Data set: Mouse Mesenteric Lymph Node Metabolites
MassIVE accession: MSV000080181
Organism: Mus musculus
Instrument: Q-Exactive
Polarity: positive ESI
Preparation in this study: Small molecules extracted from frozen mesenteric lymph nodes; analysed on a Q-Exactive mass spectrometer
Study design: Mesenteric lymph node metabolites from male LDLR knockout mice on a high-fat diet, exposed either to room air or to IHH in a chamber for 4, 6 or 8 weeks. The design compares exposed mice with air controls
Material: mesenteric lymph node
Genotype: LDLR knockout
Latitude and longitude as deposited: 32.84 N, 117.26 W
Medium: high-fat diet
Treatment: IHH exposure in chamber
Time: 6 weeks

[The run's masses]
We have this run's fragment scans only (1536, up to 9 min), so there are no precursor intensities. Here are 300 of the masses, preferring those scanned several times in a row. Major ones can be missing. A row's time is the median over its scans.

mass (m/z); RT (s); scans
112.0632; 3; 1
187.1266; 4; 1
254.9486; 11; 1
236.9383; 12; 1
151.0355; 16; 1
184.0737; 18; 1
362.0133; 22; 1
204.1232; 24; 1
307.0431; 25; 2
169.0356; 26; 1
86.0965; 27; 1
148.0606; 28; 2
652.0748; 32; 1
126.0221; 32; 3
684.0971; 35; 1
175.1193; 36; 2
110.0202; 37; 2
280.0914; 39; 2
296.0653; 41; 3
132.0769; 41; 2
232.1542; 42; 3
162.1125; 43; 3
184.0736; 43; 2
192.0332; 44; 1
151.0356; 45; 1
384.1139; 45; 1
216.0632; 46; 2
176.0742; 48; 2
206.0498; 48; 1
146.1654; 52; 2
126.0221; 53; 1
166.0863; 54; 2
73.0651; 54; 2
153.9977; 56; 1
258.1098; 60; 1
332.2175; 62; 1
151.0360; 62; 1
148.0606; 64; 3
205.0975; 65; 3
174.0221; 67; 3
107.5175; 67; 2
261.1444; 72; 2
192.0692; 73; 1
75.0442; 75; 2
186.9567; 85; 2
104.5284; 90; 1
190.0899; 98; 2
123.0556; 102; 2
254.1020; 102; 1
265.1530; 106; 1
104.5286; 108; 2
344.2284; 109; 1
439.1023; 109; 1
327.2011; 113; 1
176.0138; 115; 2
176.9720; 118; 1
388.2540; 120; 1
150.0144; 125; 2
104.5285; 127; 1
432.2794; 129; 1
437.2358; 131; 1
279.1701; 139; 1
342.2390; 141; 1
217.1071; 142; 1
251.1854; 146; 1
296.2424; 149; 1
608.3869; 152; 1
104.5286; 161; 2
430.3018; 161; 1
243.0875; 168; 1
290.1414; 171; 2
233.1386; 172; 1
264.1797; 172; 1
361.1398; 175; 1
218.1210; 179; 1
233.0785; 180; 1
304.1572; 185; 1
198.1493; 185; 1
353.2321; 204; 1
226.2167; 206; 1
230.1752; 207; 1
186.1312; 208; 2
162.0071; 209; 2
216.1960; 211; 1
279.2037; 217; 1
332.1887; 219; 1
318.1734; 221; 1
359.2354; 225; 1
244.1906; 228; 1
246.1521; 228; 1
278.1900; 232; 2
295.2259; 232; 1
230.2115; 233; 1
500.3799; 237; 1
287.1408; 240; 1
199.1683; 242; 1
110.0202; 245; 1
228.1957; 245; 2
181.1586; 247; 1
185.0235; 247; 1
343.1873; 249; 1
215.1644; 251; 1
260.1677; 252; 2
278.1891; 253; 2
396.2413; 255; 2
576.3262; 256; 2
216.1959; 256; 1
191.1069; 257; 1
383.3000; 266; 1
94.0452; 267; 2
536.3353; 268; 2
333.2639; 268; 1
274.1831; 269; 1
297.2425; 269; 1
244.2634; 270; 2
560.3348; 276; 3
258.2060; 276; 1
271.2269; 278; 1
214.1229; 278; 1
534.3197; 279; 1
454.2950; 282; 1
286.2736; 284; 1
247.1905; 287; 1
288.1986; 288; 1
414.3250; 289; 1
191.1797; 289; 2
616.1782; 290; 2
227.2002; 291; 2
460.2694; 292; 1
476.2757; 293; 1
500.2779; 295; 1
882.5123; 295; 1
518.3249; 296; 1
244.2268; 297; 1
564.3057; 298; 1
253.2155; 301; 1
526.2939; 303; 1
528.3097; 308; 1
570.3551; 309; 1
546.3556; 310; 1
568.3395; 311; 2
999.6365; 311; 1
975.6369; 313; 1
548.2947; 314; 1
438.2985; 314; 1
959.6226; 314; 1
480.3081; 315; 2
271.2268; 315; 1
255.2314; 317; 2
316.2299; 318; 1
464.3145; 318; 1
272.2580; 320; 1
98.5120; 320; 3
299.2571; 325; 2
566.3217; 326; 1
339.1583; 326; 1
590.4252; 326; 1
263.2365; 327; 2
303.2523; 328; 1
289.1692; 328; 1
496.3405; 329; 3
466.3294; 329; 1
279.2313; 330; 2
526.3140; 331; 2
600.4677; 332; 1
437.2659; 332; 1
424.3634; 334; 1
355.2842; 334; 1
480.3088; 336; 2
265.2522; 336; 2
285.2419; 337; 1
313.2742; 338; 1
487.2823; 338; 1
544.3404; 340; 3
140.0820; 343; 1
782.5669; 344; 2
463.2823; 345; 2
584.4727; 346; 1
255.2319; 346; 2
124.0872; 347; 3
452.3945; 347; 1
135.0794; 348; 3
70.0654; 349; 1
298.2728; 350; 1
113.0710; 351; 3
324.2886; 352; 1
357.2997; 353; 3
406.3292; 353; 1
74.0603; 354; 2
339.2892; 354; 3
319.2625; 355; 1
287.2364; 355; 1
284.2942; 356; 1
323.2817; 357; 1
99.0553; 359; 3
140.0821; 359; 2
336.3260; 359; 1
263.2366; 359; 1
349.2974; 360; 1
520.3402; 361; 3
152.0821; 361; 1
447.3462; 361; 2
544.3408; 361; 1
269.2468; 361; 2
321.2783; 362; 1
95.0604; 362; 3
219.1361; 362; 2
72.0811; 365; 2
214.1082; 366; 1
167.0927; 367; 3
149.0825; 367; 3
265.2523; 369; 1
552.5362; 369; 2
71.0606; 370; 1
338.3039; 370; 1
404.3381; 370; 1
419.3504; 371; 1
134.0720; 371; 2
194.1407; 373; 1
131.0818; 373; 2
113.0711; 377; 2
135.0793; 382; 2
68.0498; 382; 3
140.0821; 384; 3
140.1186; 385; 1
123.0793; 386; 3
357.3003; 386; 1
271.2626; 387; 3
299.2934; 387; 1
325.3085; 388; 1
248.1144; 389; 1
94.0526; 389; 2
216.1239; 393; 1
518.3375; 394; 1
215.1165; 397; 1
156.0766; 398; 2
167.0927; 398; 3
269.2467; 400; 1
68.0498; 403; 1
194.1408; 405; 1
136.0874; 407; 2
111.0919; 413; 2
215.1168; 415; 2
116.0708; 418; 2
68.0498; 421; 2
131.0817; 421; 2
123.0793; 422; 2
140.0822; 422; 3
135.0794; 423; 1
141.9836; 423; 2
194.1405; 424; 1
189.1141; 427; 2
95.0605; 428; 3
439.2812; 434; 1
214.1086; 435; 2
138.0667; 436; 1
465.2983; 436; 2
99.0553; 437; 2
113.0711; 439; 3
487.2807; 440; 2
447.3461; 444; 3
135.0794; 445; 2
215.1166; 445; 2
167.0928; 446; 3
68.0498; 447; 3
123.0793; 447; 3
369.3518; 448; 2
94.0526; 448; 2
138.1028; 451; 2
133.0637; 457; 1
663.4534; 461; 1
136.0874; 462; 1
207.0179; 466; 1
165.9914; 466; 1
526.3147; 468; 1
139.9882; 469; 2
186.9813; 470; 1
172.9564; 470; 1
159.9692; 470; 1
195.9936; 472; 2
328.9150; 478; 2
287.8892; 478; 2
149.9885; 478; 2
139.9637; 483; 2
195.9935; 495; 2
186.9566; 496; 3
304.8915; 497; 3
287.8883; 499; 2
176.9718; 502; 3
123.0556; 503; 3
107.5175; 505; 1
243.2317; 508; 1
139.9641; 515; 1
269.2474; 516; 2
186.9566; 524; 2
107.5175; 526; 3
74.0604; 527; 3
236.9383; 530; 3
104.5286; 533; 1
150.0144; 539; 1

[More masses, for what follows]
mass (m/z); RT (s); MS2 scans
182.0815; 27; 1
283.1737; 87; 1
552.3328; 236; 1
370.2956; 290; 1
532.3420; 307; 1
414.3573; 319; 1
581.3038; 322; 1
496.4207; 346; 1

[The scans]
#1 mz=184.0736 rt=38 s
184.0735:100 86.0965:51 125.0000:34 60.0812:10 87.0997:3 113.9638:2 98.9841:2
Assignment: [M]+, C5H15NO4P, C[N+](C)(C)CCOP(=O)(O)O, Phosphocholine [level 2].
Peaks: 184.0735 C5H15NO4P+ (precursor); 125.0000 C2H6O4P+ (loss of C3H9N); 98.9841 H4O4P+ (loss of C5H11N); 86.0965 C5H12N+ (loss of H3PO4); 60.0812 C3H10N+ protonated trimethylamine

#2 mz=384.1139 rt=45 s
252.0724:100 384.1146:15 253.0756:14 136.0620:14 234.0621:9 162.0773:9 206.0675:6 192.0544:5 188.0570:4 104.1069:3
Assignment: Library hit: S-N6-succinyladenosine; C14H17N5O8; [M+H]+; O=C(O)CC(Nc1ncnc2c1ncn2C1OC(CO)C(O)C1O)C(=O)O.
Peaks: 384.1146 C14H18N5O8+ (precursor); 252.0724 C9H10N5O4+; 136.0620 C5H6N5+ protonated adenine

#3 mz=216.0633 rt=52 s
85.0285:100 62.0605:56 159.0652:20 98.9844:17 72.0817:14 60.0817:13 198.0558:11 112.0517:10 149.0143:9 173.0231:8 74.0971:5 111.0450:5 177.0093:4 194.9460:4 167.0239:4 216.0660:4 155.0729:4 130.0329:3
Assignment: [M+H]+ of C5H14NO6P, probably glycerol-3-phosphoethanolamine, NCCOP(=O)(O)OCC(O)CO.
Peaks: 98.9844 H4O4P+; 85.0285 C4H5O2+; 74.0971 C4H12N+; 72.0817 C4H10N+; 62.0605 C2H8NO+; 60.0817 C3H10N+
Chance of each structure for C5H14NO6P [M+H]+: glycerol-3-phosphoethanolamine, NCCOP(=O)(O)OCC(O)CO (0.84); other (0.16)

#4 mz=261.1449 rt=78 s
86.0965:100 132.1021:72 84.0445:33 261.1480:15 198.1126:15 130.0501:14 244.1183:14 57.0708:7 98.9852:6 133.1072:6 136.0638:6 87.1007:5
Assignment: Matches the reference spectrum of gamma-Glutamylleucine. Formula C11H20N2O5, ion [M+H]+, structure CC(C)CC(NC(=O)CCC(N)C(=O)O)C(=O)O. Regioisomers cannot be ruled out by MS2.
Peaks: 244.1183 C11H18NO5+ (loss of NH3); 198.1126 C10H16NO3+ (loss of CH5NO2); 132.1021 C6H14NO2+; 130.0501 C5H8NO3+; 86.0965 C5H12N+; 84.0445 C4H6NO+

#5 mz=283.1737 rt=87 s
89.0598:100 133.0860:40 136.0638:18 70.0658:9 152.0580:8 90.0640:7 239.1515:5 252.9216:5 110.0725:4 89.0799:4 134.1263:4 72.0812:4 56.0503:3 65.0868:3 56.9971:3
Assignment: [M+H]+ of C12H26O7; best candidate, uncertain: Hexaethylene glycol, OCCOCCOCCOCCOCCOCCO. Class: Organooxygen compounds. This scan alone may not settle the call.
Peaks: 133.0860 C6H13O3+; 89.0598 C4H9O2+
Chance of each structure for C12H26O7 [M+H]+: Hexaethylene glycol, OCCOCCOCCOCCOCCOCCO (0.65); other (0.35)

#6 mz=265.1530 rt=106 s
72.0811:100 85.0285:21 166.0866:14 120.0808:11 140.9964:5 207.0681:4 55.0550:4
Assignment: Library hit: Valylphenylalanine; C14H20N2O3; [M+H]+; CC(C)C(N)C(=O)NC(Cc1ccccc1)C(=O)O.
Peaks: 166.0866 C9H12NO2+ (loss of C5H9NO); 120.0808 C8H10N+ phenylalanine immonium; 72.0811 C4H10N+ valine immonium; 55.0550 C4H7+

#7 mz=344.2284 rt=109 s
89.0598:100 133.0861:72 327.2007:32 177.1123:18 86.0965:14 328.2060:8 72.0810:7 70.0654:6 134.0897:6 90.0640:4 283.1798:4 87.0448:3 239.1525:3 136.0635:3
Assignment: [M+NH4]+ of C14H30O8: heptaethylene glycol, OCCOCCOCCOCCOCCOCCOCCO.
Peaks: 327.2007 C14H31O8+ (loss of NH3); 177.1123 C8H17O4+; 133.0861 C6H13O3+; 89.0598 C4H9O2+
Chance of each structure for C14H30O8 [M+NH4]+: heptaethylene glycol, OCCOCCOCCOCCOCCOCCOCCO (0.95); other (0.05)

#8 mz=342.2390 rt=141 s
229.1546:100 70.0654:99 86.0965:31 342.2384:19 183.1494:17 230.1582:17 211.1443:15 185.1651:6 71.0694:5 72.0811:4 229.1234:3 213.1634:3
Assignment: Neutral formula C17H31N3O4 ([M+H]+); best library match diprotin A, SMILES CCC(C)C(N)C(=O)N1CCCC1C(=O)NC(C(=O)O)C(C)CC. Stereochemistry is not determined.
Peaks: 342.2384 C17H32N3O4+ (precursor); 229.1546 C11H21N2O3+; 211.1443 C11H19N2O2+; 183.1494 C10H19N2O+; 86.0965 C5H12N+; 72.0811 C4H10N+; 70.0654 C4H8N+

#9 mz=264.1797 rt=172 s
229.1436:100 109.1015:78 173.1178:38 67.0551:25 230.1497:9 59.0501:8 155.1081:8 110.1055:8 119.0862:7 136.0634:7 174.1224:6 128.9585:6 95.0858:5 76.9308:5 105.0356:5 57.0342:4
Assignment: A weak lead: MG 9:1;O, C12H22O5, [M+NH4]+.
Peaks: 229.1436 C12H21O4+ (loss of H2O + NH3); 173.1178 C9H17O3+ (loss of C3H9NO2); 119.0862 C9H11+; 109.1015 C8H13+; 95.0858 C7H11+; 67.0551 C5H7+; 59.0501 C3H7O+; 57.0342 C3H5O+

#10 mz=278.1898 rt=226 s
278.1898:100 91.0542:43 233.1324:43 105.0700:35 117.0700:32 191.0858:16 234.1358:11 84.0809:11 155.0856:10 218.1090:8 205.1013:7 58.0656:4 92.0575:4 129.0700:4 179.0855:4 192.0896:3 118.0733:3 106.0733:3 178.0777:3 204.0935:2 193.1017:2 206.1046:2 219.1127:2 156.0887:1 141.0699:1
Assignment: Putatively Amitriptyline (C20H23N, [M+H]+): CN(C)CCC=C1c2ccccc2CCc2ccccc21.
Peaks: 278.1898 C20H24N+ (precursor); 233.1324 C18H17+ (loss of C2H7N); 218.1090 C17H14+•; 205.1013 C16H13+ (loss of C4H11N); 193.1017 C15H13+ (loss of C5H11N); 191.0858 C15H11+ (loss of C5H13N); 179.0855 C14H11+ (loss of C6H13N); 155.0856 C12H11+; 141.0699 C11H9+; 129.0700 C10H9+; 117.0700 C9H9+; 105.0700 C8H9+; 91.0542 C7H7+ benzyl/tropylium; 84.0809 C5H10N+; 58.0656 C3H8N+ dimethyliminium

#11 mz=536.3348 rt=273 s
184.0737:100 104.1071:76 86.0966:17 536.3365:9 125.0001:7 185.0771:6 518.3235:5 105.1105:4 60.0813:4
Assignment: A weak lead: LPC 18:2;O, C26H50NO8P, [M+H]+.
Peaks: 536.3365 C26H51NO8P+ (precursor); 518.3235 C26H49NO7P+ (loss of H2O); 184.0737 C5H15NO4P+; 125.0001 C2H6O4P+; 104.1071 C5H14NO+; 86.0966 C5H12N+; 60.0813 C3H10N+

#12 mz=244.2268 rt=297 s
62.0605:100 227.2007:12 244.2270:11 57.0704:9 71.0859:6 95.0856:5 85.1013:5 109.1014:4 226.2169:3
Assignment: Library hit: N-lauroylethanolamine; C14H29NO2; [M+H]+; CCCCCCCCCCCC(=O)NCCO. Chain, branch and double-bond positions are not determined.
Peaks: 244.2270 C14H30NO2+ (precursor); 227.2007 C14H27O2+ (loss of NH3); 226.2169 C14H28NO+ (loss of H2O); 109.1014 C8H13+; 95.0856 C7H11+; 71.0859 C5H11+; 62.0605 C2H8NO+; 57.0704 C4H9+

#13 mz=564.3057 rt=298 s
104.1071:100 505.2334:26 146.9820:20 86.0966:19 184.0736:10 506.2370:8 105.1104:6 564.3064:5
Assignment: A weak lead: LPC 20:5, C28H48NO7P, [M+Na]+.
Peaks: 564.3064 C28H48NNaO7P+ (precursor); 505.2334 C25H39NaO7P+ (loss of C3H9N); 146.9820 C2H5NaO4P+; 104.1071 C5H14NO+; 86.0966 C5H12N+

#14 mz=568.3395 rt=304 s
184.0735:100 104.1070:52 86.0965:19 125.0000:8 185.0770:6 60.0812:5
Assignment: lysophosphatidylcholine; LPC 22:6; C30H50NO7P; [M+H]+. Double-bond position and branching are not determined.
Peaks: 184.0735 C5H15NO4P+; 125.0000 C2H6O4P+; 104.1070 C5H14NO+; 86.0965 C5H12N+; 60.0812 C3H10N+

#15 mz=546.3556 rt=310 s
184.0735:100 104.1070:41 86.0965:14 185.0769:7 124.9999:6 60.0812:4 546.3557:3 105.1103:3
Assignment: Level 3: LPC 20:3 | C28H52NO7P | [M+H]+. Double-bond position and branching are not determined.
Peaks: 546.3557 C28H53NO7P+ (precursor); 184.0735 C5H15NO4P+; 124.9999 C2H6O4P+; 104.1070 C5H14NO+; 86.0965 C5H12N+

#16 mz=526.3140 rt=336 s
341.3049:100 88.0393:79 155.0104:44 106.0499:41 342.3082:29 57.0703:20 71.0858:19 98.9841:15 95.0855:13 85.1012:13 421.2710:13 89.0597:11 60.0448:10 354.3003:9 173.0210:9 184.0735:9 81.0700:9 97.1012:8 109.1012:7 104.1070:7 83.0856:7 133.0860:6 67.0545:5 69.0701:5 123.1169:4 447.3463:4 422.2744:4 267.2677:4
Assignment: [M+H]+ of LPS 18:0, C24H48NO9P.
Peaks: 421.2710 C21H42O6P+; 354.3003 C21H40NO3+; 341.3049 C21H41O3+; 184.0735 C5H15NO4P+; 173.0210 C3H10O6P+; 155.0104 C3H8O5P+; 133.0860 C6H13O3+; 123.1169 C9H15+; 109.1012 C8H13+; 106.0499 C3H8NO3+; 104.1070 C5H14NO+; 98.9841 H4O4P+; 97.1012 C7H13+; 95.0855 C7H11+; 89.0597 C4H9O2+; 88.0393 C3H6NO2+; 85.1012 C6H13+; 83.0856 C6H11+; 81.0700 C6H9+; 71.0858 C5H11+; 69.0701 C5H9+; 67.0545 C5H7+; 60.0448 C2H6NO+; 57.0703 C4H9+

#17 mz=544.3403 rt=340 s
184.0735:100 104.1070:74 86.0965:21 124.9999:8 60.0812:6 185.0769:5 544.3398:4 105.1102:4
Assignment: Lipid: LPC 20:4 (C28H50NO7P, [M+H]+).
Peaks: 544.3398 C28H51NO7P+ (precursor); 184.0735 C5H15NO4P+; 124.9999 C2H6O4P+; 104.1070 C5H14NO+; 86.0965 C5H12N+; 60.0812 C3H10N+

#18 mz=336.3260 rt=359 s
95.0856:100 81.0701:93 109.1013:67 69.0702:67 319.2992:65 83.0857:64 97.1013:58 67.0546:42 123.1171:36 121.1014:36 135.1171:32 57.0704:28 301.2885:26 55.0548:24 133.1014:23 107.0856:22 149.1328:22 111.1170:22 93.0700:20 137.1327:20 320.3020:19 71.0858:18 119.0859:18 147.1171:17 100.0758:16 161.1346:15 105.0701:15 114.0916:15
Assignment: A weak lead: FA 22:2 amide, C22H41NO, [M+H]+.
Peaks: 319.2992 C22H39O+ (loss of NH3); 301.2885 C22H37+ (loss of H2O + NH3); 149.1328 C11H17+; 147.1171 C11H15+; 137.1327 C10H17+; 135.1171 C10H15+; 133.1014 C10H13+; 123.1171 C9H15+; 121.1014 C9H13+; 119.0859 C9H11+; 114.0916 C6H12NO+; 111.1170 C8H15+; 109.1013 C8H13+; 107.0856 C8H11+; 105.0701 C8H9+; 100.0758 C5H10NO+; 97.1013 C7H13+; 95.0856 C7H11+; 93.0700 C7H9+; 83.0857 C6H11+; 81.0701 C6H9+; 71.0858 C5H11+; 69.0702 C5H9+; 67.0546 C5H7+; 57.0704 C4H9+; 55.0548 C4H7+

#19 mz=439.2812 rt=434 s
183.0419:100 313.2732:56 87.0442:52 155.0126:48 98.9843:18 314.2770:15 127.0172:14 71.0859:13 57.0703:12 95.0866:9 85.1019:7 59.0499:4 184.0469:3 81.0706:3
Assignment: Tentatively CCCCCCCCCCCCCCCC(=O)OCC(O)COP(=O)(O)OCC or a related isomer (C21H43O7P, [M+H]+).
Peaks: 313.2732 C19H37O3+; 183.0419 C5H12O5P+; 98.9843 H4O4P+; 95.0866 C7H11+; 87.0442 C4H7O2+; 85.1019 C6H13+; 71.0859 C5H11+; 57.0703 C4H9+

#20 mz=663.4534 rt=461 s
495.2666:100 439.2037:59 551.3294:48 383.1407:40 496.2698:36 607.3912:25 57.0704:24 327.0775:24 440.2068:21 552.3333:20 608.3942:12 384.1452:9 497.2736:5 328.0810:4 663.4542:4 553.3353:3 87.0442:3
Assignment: Level 2: Tris(2,4-di-tert-butylphenyl)phosphate | C42H63O4P | [M+H]+ | CC(C)(C)c1ccc(OP(=O)(Oc2ccc(C(C)(C)C)cc2C(C)(C)C)Oc2ccc(C(C)(C)C)cc2C(C)(C)C)c(C(C)(C)C)c1 No standard was run, so an isomer is possible.
Peaks: 663.4542 C42H64O4P+ (precursor); 607.3912 C38H56O4P+ (loss of C4H8); 551.3294 C34H48O4P+; 495.2666 C30H40O4P+; 439.2037 C26H32O4P+; 383.1407 C22H24O4P+; 327.0775 C18H16O4P+

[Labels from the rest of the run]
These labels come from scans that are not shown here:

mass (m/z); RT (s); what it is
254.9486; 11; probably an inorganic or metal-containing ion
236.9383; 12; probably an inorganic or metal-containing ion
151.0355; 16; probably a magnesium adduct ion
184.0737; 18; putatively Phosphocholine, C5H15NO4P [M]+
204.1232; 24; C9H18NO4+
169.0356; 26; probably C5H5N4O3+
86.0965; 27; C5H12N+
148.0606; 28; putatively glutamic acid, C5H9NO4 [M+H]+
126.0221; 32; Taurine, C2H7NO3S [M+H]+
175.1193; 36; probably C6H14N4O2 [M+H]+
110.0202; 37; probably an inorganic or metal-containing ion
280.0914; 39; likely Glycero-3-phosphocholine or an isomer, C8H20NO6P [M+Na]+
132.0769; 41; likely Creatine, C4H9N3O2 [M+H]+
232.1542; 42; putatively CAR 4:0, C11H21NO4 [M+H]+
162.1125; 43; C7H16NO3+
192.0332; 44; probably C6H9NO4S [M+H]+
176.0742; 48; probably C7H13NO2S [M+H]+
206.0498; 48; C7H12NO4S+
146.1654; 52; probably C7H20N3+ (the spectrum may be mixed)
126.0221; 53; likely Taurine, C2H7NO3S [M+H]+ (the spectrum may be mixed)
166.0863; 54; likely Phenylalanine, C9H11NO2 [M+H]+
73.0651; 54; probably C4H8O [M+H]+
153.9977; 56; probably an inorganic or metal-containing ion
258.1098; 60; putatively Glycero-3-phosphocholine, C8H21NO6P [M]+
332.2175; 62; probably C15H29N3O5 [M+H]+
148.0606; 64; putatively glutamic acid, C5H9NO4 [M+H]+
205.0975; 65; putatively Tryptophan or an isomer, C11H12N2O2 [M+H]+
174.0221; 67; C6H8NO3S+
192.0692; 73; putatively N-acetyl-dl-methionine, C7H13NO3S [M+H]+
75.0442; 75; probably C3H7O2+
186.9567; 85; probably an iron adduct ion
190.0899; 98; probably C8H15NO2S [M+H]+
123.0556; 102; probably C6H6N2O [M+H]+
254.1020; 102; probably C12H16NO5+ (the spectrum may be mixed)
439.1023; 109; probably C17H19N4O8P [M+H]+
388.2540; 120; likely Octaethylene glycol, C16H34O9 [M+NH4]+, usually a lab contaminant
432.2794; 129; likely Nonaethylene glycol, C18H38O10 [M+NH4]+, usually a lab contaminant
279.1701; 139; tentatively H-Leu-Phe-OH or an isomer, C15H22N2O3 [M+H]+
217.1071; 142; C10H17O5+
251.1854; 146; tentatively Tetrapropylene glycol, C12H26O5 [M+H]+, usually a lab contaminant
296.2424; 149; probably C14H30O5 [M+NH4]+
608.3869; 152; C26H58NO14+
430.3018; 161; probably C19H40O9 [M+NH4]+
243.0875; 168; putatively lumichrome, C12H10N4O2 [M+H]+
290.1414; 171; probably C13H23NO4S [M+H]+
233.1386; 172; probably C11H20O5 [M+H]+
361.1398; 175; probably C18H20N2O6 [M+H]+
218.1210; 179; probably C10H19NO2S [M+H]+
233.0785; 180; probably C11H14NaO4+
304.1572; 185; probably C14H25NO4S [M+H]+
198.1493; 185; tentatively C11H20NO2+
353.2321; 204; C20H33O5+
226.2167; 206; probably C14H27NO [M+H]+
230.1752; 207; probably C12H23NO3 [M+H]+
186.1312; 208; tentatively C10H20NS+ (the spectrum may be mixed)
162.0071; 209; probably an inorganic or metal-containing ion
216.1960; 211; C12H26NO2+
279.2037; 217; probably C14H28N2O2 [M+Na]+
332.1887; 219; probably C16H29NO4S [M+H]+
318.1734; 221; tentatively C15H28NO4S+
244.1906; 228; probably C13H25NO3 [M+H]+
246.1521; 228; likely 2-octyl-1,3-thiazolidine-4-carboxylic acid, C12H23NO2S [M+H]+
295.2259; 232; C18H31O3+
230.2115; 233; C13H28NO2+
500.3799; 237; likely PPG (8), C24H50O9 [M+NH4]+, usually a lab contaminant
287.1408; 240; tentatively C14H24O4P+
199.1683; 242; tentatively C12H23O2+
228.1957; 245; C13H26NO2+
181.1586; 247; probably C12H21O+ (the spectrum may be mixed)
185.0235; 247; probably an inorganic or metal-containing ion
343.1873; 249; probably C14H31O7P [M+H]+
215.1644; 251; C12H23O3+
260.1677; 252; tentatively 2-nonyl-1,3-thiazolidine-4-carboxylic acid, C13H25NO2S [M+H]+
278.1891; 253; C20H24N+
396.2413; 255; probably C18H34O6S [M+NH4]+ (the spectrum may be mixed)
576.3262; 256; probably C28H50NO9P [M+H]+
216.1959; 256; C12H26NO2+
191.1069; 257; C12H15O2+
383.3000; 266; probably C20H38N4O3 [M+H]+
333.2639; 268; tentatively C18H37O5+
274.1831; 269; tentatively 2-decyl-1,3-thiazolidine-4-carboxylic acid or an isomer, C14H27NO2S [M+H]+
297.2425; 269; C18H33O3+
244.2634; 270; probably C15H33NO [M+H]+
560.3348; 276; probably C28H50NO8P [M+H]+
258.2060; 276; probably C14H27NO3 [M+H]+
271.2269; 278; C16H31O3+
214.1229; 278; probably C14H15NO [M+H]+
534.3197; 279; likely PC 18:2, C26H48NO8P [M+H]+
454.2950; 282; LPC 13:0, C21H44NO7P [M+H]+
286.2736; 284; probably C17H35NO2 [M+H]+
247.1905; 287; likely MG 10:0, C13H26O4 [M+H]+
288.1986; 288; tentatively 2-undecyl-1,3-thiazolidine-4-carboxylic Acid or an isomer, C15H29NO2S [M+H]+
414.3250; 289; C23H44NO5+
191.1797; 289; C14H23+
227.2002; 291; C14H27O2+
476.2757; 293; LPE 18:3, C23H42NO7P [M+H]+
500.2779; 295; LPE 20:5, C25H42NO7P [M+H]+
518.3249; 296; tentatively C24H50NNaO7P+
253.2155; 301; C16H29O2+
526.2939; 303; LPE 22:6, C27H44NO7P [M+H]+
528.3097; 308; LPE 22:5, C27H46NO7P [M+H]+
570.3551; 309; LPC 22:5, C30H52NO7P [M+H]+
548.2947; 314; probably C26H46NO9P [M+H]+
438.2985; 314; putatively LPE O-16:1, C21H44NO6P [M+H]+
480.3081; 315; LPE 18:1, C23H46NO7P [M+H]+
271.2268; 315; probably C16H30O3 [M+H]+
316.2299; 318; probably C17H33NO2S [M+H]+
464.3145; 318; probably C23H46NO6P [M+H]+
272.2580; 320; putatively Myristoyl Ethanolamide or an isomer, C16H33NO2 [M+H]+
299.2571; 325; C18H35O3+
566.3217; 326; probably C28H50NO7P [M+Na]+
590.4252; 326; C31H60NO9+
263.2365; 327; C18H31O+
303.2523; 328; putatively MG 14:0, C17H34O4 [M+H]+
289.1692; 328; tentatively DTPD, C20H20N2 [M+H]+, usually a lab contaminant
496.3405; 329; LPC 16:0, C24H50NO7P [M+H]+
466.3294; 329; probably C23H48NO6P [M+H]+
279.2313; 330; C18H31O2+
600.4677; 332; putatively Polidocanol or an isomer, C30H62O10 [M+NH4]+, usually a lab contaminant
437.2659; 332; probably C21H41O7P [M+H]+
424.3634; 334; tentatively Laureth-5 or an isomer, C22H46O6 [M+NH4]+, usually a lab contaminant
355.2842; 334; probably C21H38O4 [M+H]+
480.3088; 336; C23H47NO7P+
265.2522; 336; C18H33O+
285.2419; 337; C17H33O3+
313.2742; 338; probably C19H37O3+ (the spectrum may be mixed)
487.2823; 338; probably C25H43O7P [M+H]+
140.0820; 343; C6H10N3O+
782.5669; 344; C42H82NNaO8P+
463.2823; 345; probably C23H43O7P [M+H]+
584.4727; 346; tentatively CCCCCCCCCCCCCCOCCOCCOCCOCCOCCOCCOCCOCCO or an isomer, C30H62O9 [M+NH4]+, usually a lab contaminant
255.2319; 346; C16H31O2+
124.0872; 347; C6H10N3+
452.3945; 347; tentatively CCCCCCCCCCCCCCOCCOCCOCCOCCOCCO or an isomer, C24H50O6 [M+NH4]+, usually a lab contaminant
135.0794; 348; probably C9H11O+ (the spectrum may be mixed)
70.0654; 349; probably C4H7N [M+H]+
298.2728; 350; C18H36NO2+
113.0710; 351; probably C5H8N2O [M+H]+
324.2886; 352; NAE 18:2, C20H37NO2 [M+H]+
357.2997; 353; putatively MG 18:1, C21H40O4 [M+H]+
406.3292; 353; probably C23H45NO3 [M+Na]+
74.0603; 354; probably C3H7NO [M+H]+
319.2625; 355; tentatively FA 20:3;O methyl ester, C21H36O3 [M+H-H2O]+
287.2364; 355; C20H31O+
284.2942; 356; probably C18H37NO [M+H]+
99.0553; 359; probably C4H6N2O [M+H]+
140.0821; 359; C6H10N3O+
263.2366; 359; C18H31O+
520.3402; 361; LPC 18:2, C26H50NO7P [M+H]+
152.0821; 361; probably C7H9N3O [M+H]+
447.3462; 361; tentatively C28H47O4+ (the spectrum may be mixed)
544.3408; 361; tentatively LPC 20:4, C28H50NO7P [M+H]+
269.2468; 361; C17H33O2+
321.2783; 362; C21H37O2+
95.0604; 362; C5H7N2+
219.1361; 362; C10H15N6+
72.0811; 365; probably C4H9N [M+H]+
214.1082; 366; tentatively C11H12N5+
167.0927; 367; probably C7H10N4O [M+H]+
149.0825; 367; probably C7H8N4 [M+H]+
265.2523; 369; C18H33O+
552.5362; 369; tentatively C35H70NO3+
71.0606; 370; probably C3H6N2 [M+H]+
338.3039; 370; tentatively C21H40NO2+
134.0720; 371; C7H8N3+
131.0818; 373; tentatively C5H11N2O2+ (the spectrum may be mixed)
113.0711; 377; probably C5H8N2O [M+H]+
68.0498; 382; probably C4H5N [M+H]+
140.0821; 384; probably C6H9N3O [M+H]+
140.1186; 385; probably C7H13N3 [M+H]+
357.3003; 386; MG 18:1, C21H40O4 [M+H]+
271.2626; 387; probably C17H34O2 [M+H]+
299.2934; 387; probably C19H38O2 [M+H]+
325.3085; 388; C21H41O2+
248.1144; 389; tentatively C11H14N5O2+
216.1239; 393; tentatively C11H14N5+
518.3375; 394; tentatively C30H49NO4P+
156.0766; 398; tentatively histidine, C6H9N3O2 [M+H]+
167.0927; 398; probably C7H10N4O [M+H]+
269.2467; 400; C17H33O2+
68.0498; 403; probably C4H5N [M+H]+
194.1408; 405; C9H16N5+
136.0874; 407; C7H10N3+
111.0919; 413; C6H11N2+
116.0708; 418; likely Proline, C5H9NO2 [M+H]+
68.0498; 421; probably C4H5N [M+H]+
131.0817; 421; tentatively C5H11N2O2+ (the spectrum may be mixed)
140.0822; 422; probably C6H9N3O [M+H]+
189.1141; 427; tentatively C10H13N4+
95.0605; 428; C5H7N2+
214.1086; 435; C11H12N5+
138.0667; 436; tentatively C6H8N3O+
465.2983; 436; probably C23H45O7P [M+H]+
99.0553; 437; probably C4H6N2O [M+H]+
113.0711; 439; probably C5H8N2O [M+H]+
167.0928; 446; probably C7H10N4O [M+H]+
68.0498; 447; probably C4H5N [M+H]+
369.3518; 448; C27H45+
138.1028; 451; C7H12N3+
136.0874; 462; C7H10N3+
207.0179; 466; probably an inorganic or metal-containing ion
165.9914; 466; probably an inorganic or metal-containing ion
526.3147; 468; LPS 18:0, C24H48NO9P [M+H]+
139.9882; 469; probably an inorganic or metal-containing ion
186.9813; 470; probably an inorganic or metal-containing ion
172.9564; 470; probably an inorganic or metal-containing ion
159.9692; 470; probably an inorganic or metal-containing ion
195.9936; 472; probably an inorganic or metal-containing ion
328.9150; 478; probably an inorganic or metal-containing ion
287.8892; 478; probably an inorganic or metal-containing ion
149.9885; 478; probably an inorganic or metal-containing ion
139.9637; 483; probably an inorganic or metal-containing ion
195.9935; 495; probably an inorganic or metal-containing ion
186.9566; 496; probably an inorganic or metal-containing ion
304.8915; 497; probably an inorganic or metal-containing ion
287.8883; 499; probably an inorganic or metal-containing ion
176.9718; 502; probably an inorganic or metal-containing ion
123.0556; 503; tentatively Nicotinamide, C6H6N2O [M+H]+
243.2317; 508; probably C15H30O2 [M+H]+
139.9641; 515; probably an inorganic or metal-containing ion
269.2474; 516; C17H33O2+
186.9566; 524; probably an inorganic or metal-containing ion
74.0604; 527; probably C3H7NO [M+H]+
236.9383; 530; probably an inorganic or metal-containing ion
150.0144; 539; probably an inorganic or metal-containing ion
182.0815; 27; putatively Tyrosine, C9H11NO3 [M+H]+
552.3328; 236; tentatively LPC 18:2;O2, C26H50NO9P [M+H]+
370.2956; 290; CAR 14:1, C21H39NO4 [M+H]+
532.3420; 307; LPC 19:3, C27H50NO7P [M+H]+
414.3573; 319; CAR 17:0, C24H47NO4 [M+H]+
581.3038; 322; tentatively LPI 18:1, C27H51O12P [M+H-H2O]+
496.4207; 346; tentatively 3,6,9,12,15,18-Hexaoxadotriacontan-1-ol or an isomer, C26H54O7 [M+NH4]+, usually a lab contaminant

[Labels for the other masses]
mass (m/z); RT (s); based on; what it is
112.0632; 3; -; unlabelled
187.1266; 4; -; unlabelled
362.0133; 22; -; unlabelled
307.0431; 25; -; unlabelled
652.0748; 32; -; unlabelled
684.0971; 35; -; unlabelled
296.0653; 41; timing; probably [M+K]+ of the molecule that gives 280.0914 (likely Glycero-3-phosphocholine or an isomer)
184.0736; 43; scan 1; putatively Phosphocholine, C5H15NO4P [M]+
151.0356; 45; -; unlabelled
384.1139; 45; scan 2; putatively S-N6-succinyladenosine, C14H17N5O8 [M+H]+
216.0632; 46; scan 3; likely glycerol-3-phosphoethanolamine, C5H14NO6P [M+H]+
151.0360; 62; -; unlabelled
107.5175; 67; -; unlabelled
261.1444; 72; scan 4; putatively gamma-Glutamylleucine or an isomer, C11H20N2O5 [M+H]+
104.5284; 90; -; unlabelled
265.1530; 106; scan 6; putatively Valylphenylalanine, C14H20N2O3 [M+H]+
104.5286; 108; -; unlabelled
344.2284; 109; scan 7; heptaethylene glycol, C14H30O8 [M+NH4]+, usually a lab contaminant
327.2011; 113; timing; probably [M+H]+ of the molecule that gives 344.2284 (heptaethylene glycol), usually a lab contaminant
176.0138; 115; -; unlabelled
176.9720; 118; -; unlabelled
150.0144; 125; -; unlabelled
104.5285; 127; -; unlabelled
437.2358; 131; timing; probably [M+Na]+ of the molecule that gives 432.2794 (likely Nonaethylene glycol), usually a lab contaminant
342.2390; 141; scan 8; putatively diprotin A or an isomer, C17H31N3O4 [M+H]+
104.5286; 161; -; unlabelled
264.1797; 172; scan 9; tentatively MG 9:1;O, C12H22O5 [M+NH4]+
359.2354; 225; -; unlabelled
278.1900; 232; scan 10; putatively Amitriptyline, C20H23N [M+H]+
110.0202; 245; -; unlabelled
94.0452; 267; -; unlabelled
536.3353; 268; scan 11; tentatively LPC 18:2;O, C26H50NO8P [M+H]+
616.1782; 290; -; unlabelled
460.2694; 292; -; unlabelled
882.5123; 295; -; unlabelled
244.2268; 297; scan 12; putatively N-lauroylethanolamine or an isomer, C14H29NO2 [M+H]+
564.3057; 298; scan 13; tentatively LPC 20:5, C28H48NO7P [M+Na]+
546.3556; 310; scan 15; LPC 20:3, C28H52NO7P [M+H]+
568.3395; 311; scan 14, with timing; LPC 22:6, C30H50NO7P [M+H]+, though it may just be [M+Na]+ of the molecule that gives 546.3556 (LPC 20:3)
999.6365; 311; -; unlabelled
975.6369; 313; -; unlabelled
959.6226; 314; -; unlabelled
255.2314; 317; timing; probably [M+H-NH3]+ of the molecule that gives 272.2580 (putatively Myristoyl Ethanolamide or an isomer)
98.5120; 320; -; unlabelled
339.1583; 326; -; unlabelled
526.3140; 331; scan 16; LPS 18:0, C24H48NO9P [M+H]+
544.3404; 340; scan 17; LPC 20:4, C28H50NO7P [M+H]+
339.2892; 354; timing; probably [M+H-H2O]+ of the molecule that gives 357.2997 (putatively MG 18:1)
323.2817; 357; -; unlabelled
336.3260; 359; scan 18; tentatively FA 22:2 amide, C22H41NO [M+H]+, usually a lab contaminant
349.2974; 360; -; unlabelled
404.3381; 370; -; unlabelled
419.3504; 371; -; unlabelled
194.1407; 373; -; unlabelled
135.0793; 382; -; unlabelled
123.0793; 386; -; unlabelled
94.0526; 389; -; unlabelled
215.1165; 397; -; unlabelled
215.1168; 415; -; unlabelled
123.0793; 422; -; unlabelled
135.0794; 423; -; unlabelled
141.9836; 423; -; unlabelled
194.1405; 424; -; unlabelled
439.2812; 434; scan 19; tentatively CCCCCCCCCCCCCCCC(=O)OCC(O)COP(=O)(O)OCC or an isomer, C21H43O7P [M+H]+
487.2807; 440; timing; probably [M+Na]+ of the molecule that gives 465.2983 (C23H45O7P)
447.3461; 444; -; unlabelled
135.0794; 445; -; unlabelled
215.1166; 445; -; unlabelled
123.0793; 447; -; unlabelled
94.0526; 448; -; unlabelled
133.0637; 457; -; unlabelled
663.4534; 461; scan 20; putatively Tris(2,4-di-tert-butylphenyl)phosphate, C42H63O4P [M+H]+, usually a lab contaminant
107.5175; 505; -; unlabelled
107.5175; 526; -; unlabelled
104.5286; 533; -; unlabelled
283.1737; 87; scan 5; tentatively Hexaethylene glycol, C12H26O7 [M+H]+, usually a lab contaminant

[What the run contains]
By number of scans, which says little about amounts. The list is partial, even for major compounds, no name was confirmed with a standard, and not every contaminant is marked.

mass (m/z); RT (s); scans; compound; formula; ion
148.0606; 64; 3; putatively glutamic acid; C5H9NO4; [M+H]+
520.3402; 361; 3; LPC 18:2; C26H50NO7P; [M+H]+
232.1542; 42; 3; putatively CAR 4:0; C11H21NO4; [M+H]+
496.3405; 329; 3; LPC 16:0; C24H50NO7P; [M+H]+
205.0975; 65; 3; putatively Tryptophan or an isomer; C11H12N2O2; [M+H]+
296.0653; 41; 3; likely Glycero-3-phosphocholine or an isomer; C8H20NO6P; probably [M+K]+
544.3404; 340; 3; LPC 20:4; C28H50NO7P; [M+H]+
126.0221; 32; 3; Taurine; C2H7NO3S; [M+H]+
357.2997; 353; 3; putatively MG 18:1; C21H40O4; [M+H]+
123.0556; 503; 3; tentatively Nicotinamide; C6H6N2O; [M+H]+
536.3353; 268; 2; tentatively LPC 18:2;O; C26H50NO8P; [M+H]+
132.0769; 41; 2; likely Creatine; C4H9N3O2; [M+H]+
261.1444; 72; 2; putatively gamma-Glutamylleucine or an isomer; C11H20N2O5; [M+H]+
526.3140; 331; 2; LPS 18:0; C24H48NO9P; [M+H]+
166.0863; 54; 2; likely Phenylalanine; C9H11NO2; [M+H]+
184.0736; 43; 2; putatively Phosphocholine; C5H15NO4P; [M]+
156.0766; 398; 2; tentatively histidine; C6H9N3O2; [M+H]+
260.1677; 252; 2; tentatively 2-nonyl-1,3-thiazolidine-4-carboxylic acid; C13H25NO2S; [M+H]+
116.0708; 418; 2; likely Proline; C5H9NO2; [M+H]+
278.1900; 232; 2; putatively Amitriptyline; C20H23N; [M+H]+
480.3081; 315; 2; LPE 18:1; C23H46NO7P; [M+H]+
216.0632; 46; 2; likely glycerol-3-phosphoethanolamine; C5H14NO6P; [M+H]+
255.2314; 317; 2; putatively Myristoyl Ethanolamide or an isomer; C16H33NO2; probably [M+H-NH3]+
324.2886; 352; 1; NAE 18:2; C20H37NO2; [M+H]+
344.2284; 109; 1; heptaethylene glycol, usually a lab contaminant; C14H30O8; [M+NH4]+
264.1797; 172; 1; tentatively MG 9:1;O; C12H22O5; [M+NH4]+
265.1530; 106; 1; putatively Valylphenylalanine; C14H20N2O3; [M+H]+
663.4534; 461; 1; putatively Tris(2,4-di-tert-butylphenyl)phosphate, usually a lab contaminant; C42H63O4P; [M+H]+
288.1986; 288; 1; tentatively 2-undecyl-1,3-thiazolidine-4-carboxylic Acid or an isomer; C15H29NO2S; [M+H]+
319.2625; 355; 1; tentatively FA 20:3;O methyl ester; C21H36O3; [M+H-H2O]+
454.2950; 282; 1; LPC 13:0; C21H44NO7P; [M+H]+
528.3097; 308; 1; LPE 22:5; C27H46NO7P; [M+H]+
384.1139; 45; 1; putatively S-N6-succinyladenosine; C14H17N5O8; [M+H]+
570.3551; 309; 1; LPC 22:5; C30H52NO7P; [M+H]+
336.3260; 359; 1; tentatively FA 22:2 amide, usually a lab contaminant; C22H41NO; [M+H]+
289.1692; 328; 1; tentatively DTPD, usually a lab contaminant; C20H20N2; [M+H]+
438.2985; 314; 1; putatively LPE O-16:1; C21H44NO6P; [M+H]+
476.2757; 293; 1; LPE 18:3; C23H42NO7P; [M+H]+
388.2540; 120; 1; likely Octaethylene glycol, usually a lab contaminant; C16H34O9; [M+NH4]+
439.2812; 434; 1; tentatively CCCCCCCCCCCCCCCC(=O)OCC(O)COP(=O)(O)OCC or an isomer; C21H43O7P; [M+H]+
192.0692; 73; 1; putatively N-acetyl-dl-methionine; C7H13NO3S; [M+H]+
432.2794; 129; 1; likely Nonaethylene glycol, usually a lab contaminant; C18H38O10; [M+NH4]+
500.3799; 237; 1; likely PPG (8), usually a lab contaminant; C24H50O9; [M+NH4]+
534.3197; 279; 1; likely PC 18:2; C26H48NO8P; [M+H]+
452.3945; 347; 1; tentatively CCCCCCCCCCCCCCOCCOCCOCCOCCOCCO or an isomer, usually a lab contaminant; C24H50O6; [M+NH4]+
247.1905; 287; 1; likely MG 10:0; C13H26O4; [M+H]+
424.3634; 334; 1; tentatively Laureth-5 or an isomer, usually a lab contaminant; C22H46O6; [M+NH4]+
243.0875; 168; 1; putatively lumichrome; C12H10N4O2; [M+H]+
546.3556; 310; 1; LPC 20:3; C28H52NO7P; [M+H]+
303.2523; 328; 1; putatively MG 14:0; C17H34O4; [M+H]+
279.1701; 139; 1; tentatively H-Leu-Phe-OH or an isomer; C15H22N2O3; [M+H]+
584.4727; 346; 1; tentatively CCCCCCCCCCCCCCOCCOCCOCCOCCOCCOCCOCCOCCO or an isomer, usually a lab contaminant; C30H62O9; [M+NH4]+
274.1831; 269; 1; tentatively 2-decyl-1,3-thiazolidine-4-carboxylic acid or an isomer; C14H27NO2S; [M+H]+
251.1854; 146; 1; tentatively Tetrapropylene glycol, usually a lab contaminant; C12H26O5; [M+H]+
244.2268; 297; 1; putatively N-lauroylethanolamine or an isomer; C14H29NO2; [M+H]+
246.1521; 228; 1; likely 2-octyl-1,3-thiazolidine-4-carboxylic acid; C12H23NO2S; [M+H]+
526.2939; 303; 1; LPE 22:6; C27H44NO7P; [M+H]+
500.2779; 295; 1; LPE 20:5; C25H42NO7P; [M+H]+
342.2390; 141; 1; putatively diprotin A or an isomer; C17H31N3O4; [M+H]+
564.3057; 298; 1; tentatively LPC 20:5; C28H48NO7P; [M+Na]+
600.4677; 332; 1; putatively Polidocanol or an isomer, usually a lab contaminant; C30H62O10; [M+NH4]+
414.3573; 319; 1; CAR 17:0; C24H47NO4; [M+H]+
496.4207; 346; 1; tentatively 3,6,9,12,15,18-Hexaoxadotriacontan-1-ol or an isomer, usually a lab contaminant; C26H54O7; [M+NH4]+
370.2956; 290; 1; CAR 14:1; C21H39NO4; [M+H]+
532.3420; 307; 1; LPC 19:3; C27H50NO7P; [M+H]+
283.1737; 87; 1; tentatively Hexaethylene glycol, usually a lab contaminant; C12H26O7; [M+H]+
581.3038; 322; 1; tentatively LPI 18:1; C27H51O12P; [M+H-H2O]+
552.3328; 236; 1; tentatively LPC 18:2;O2; C26H50NO9P; [M+H]+
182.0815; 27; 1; putatively Tyrosine; C9H11NO3; [M+H]+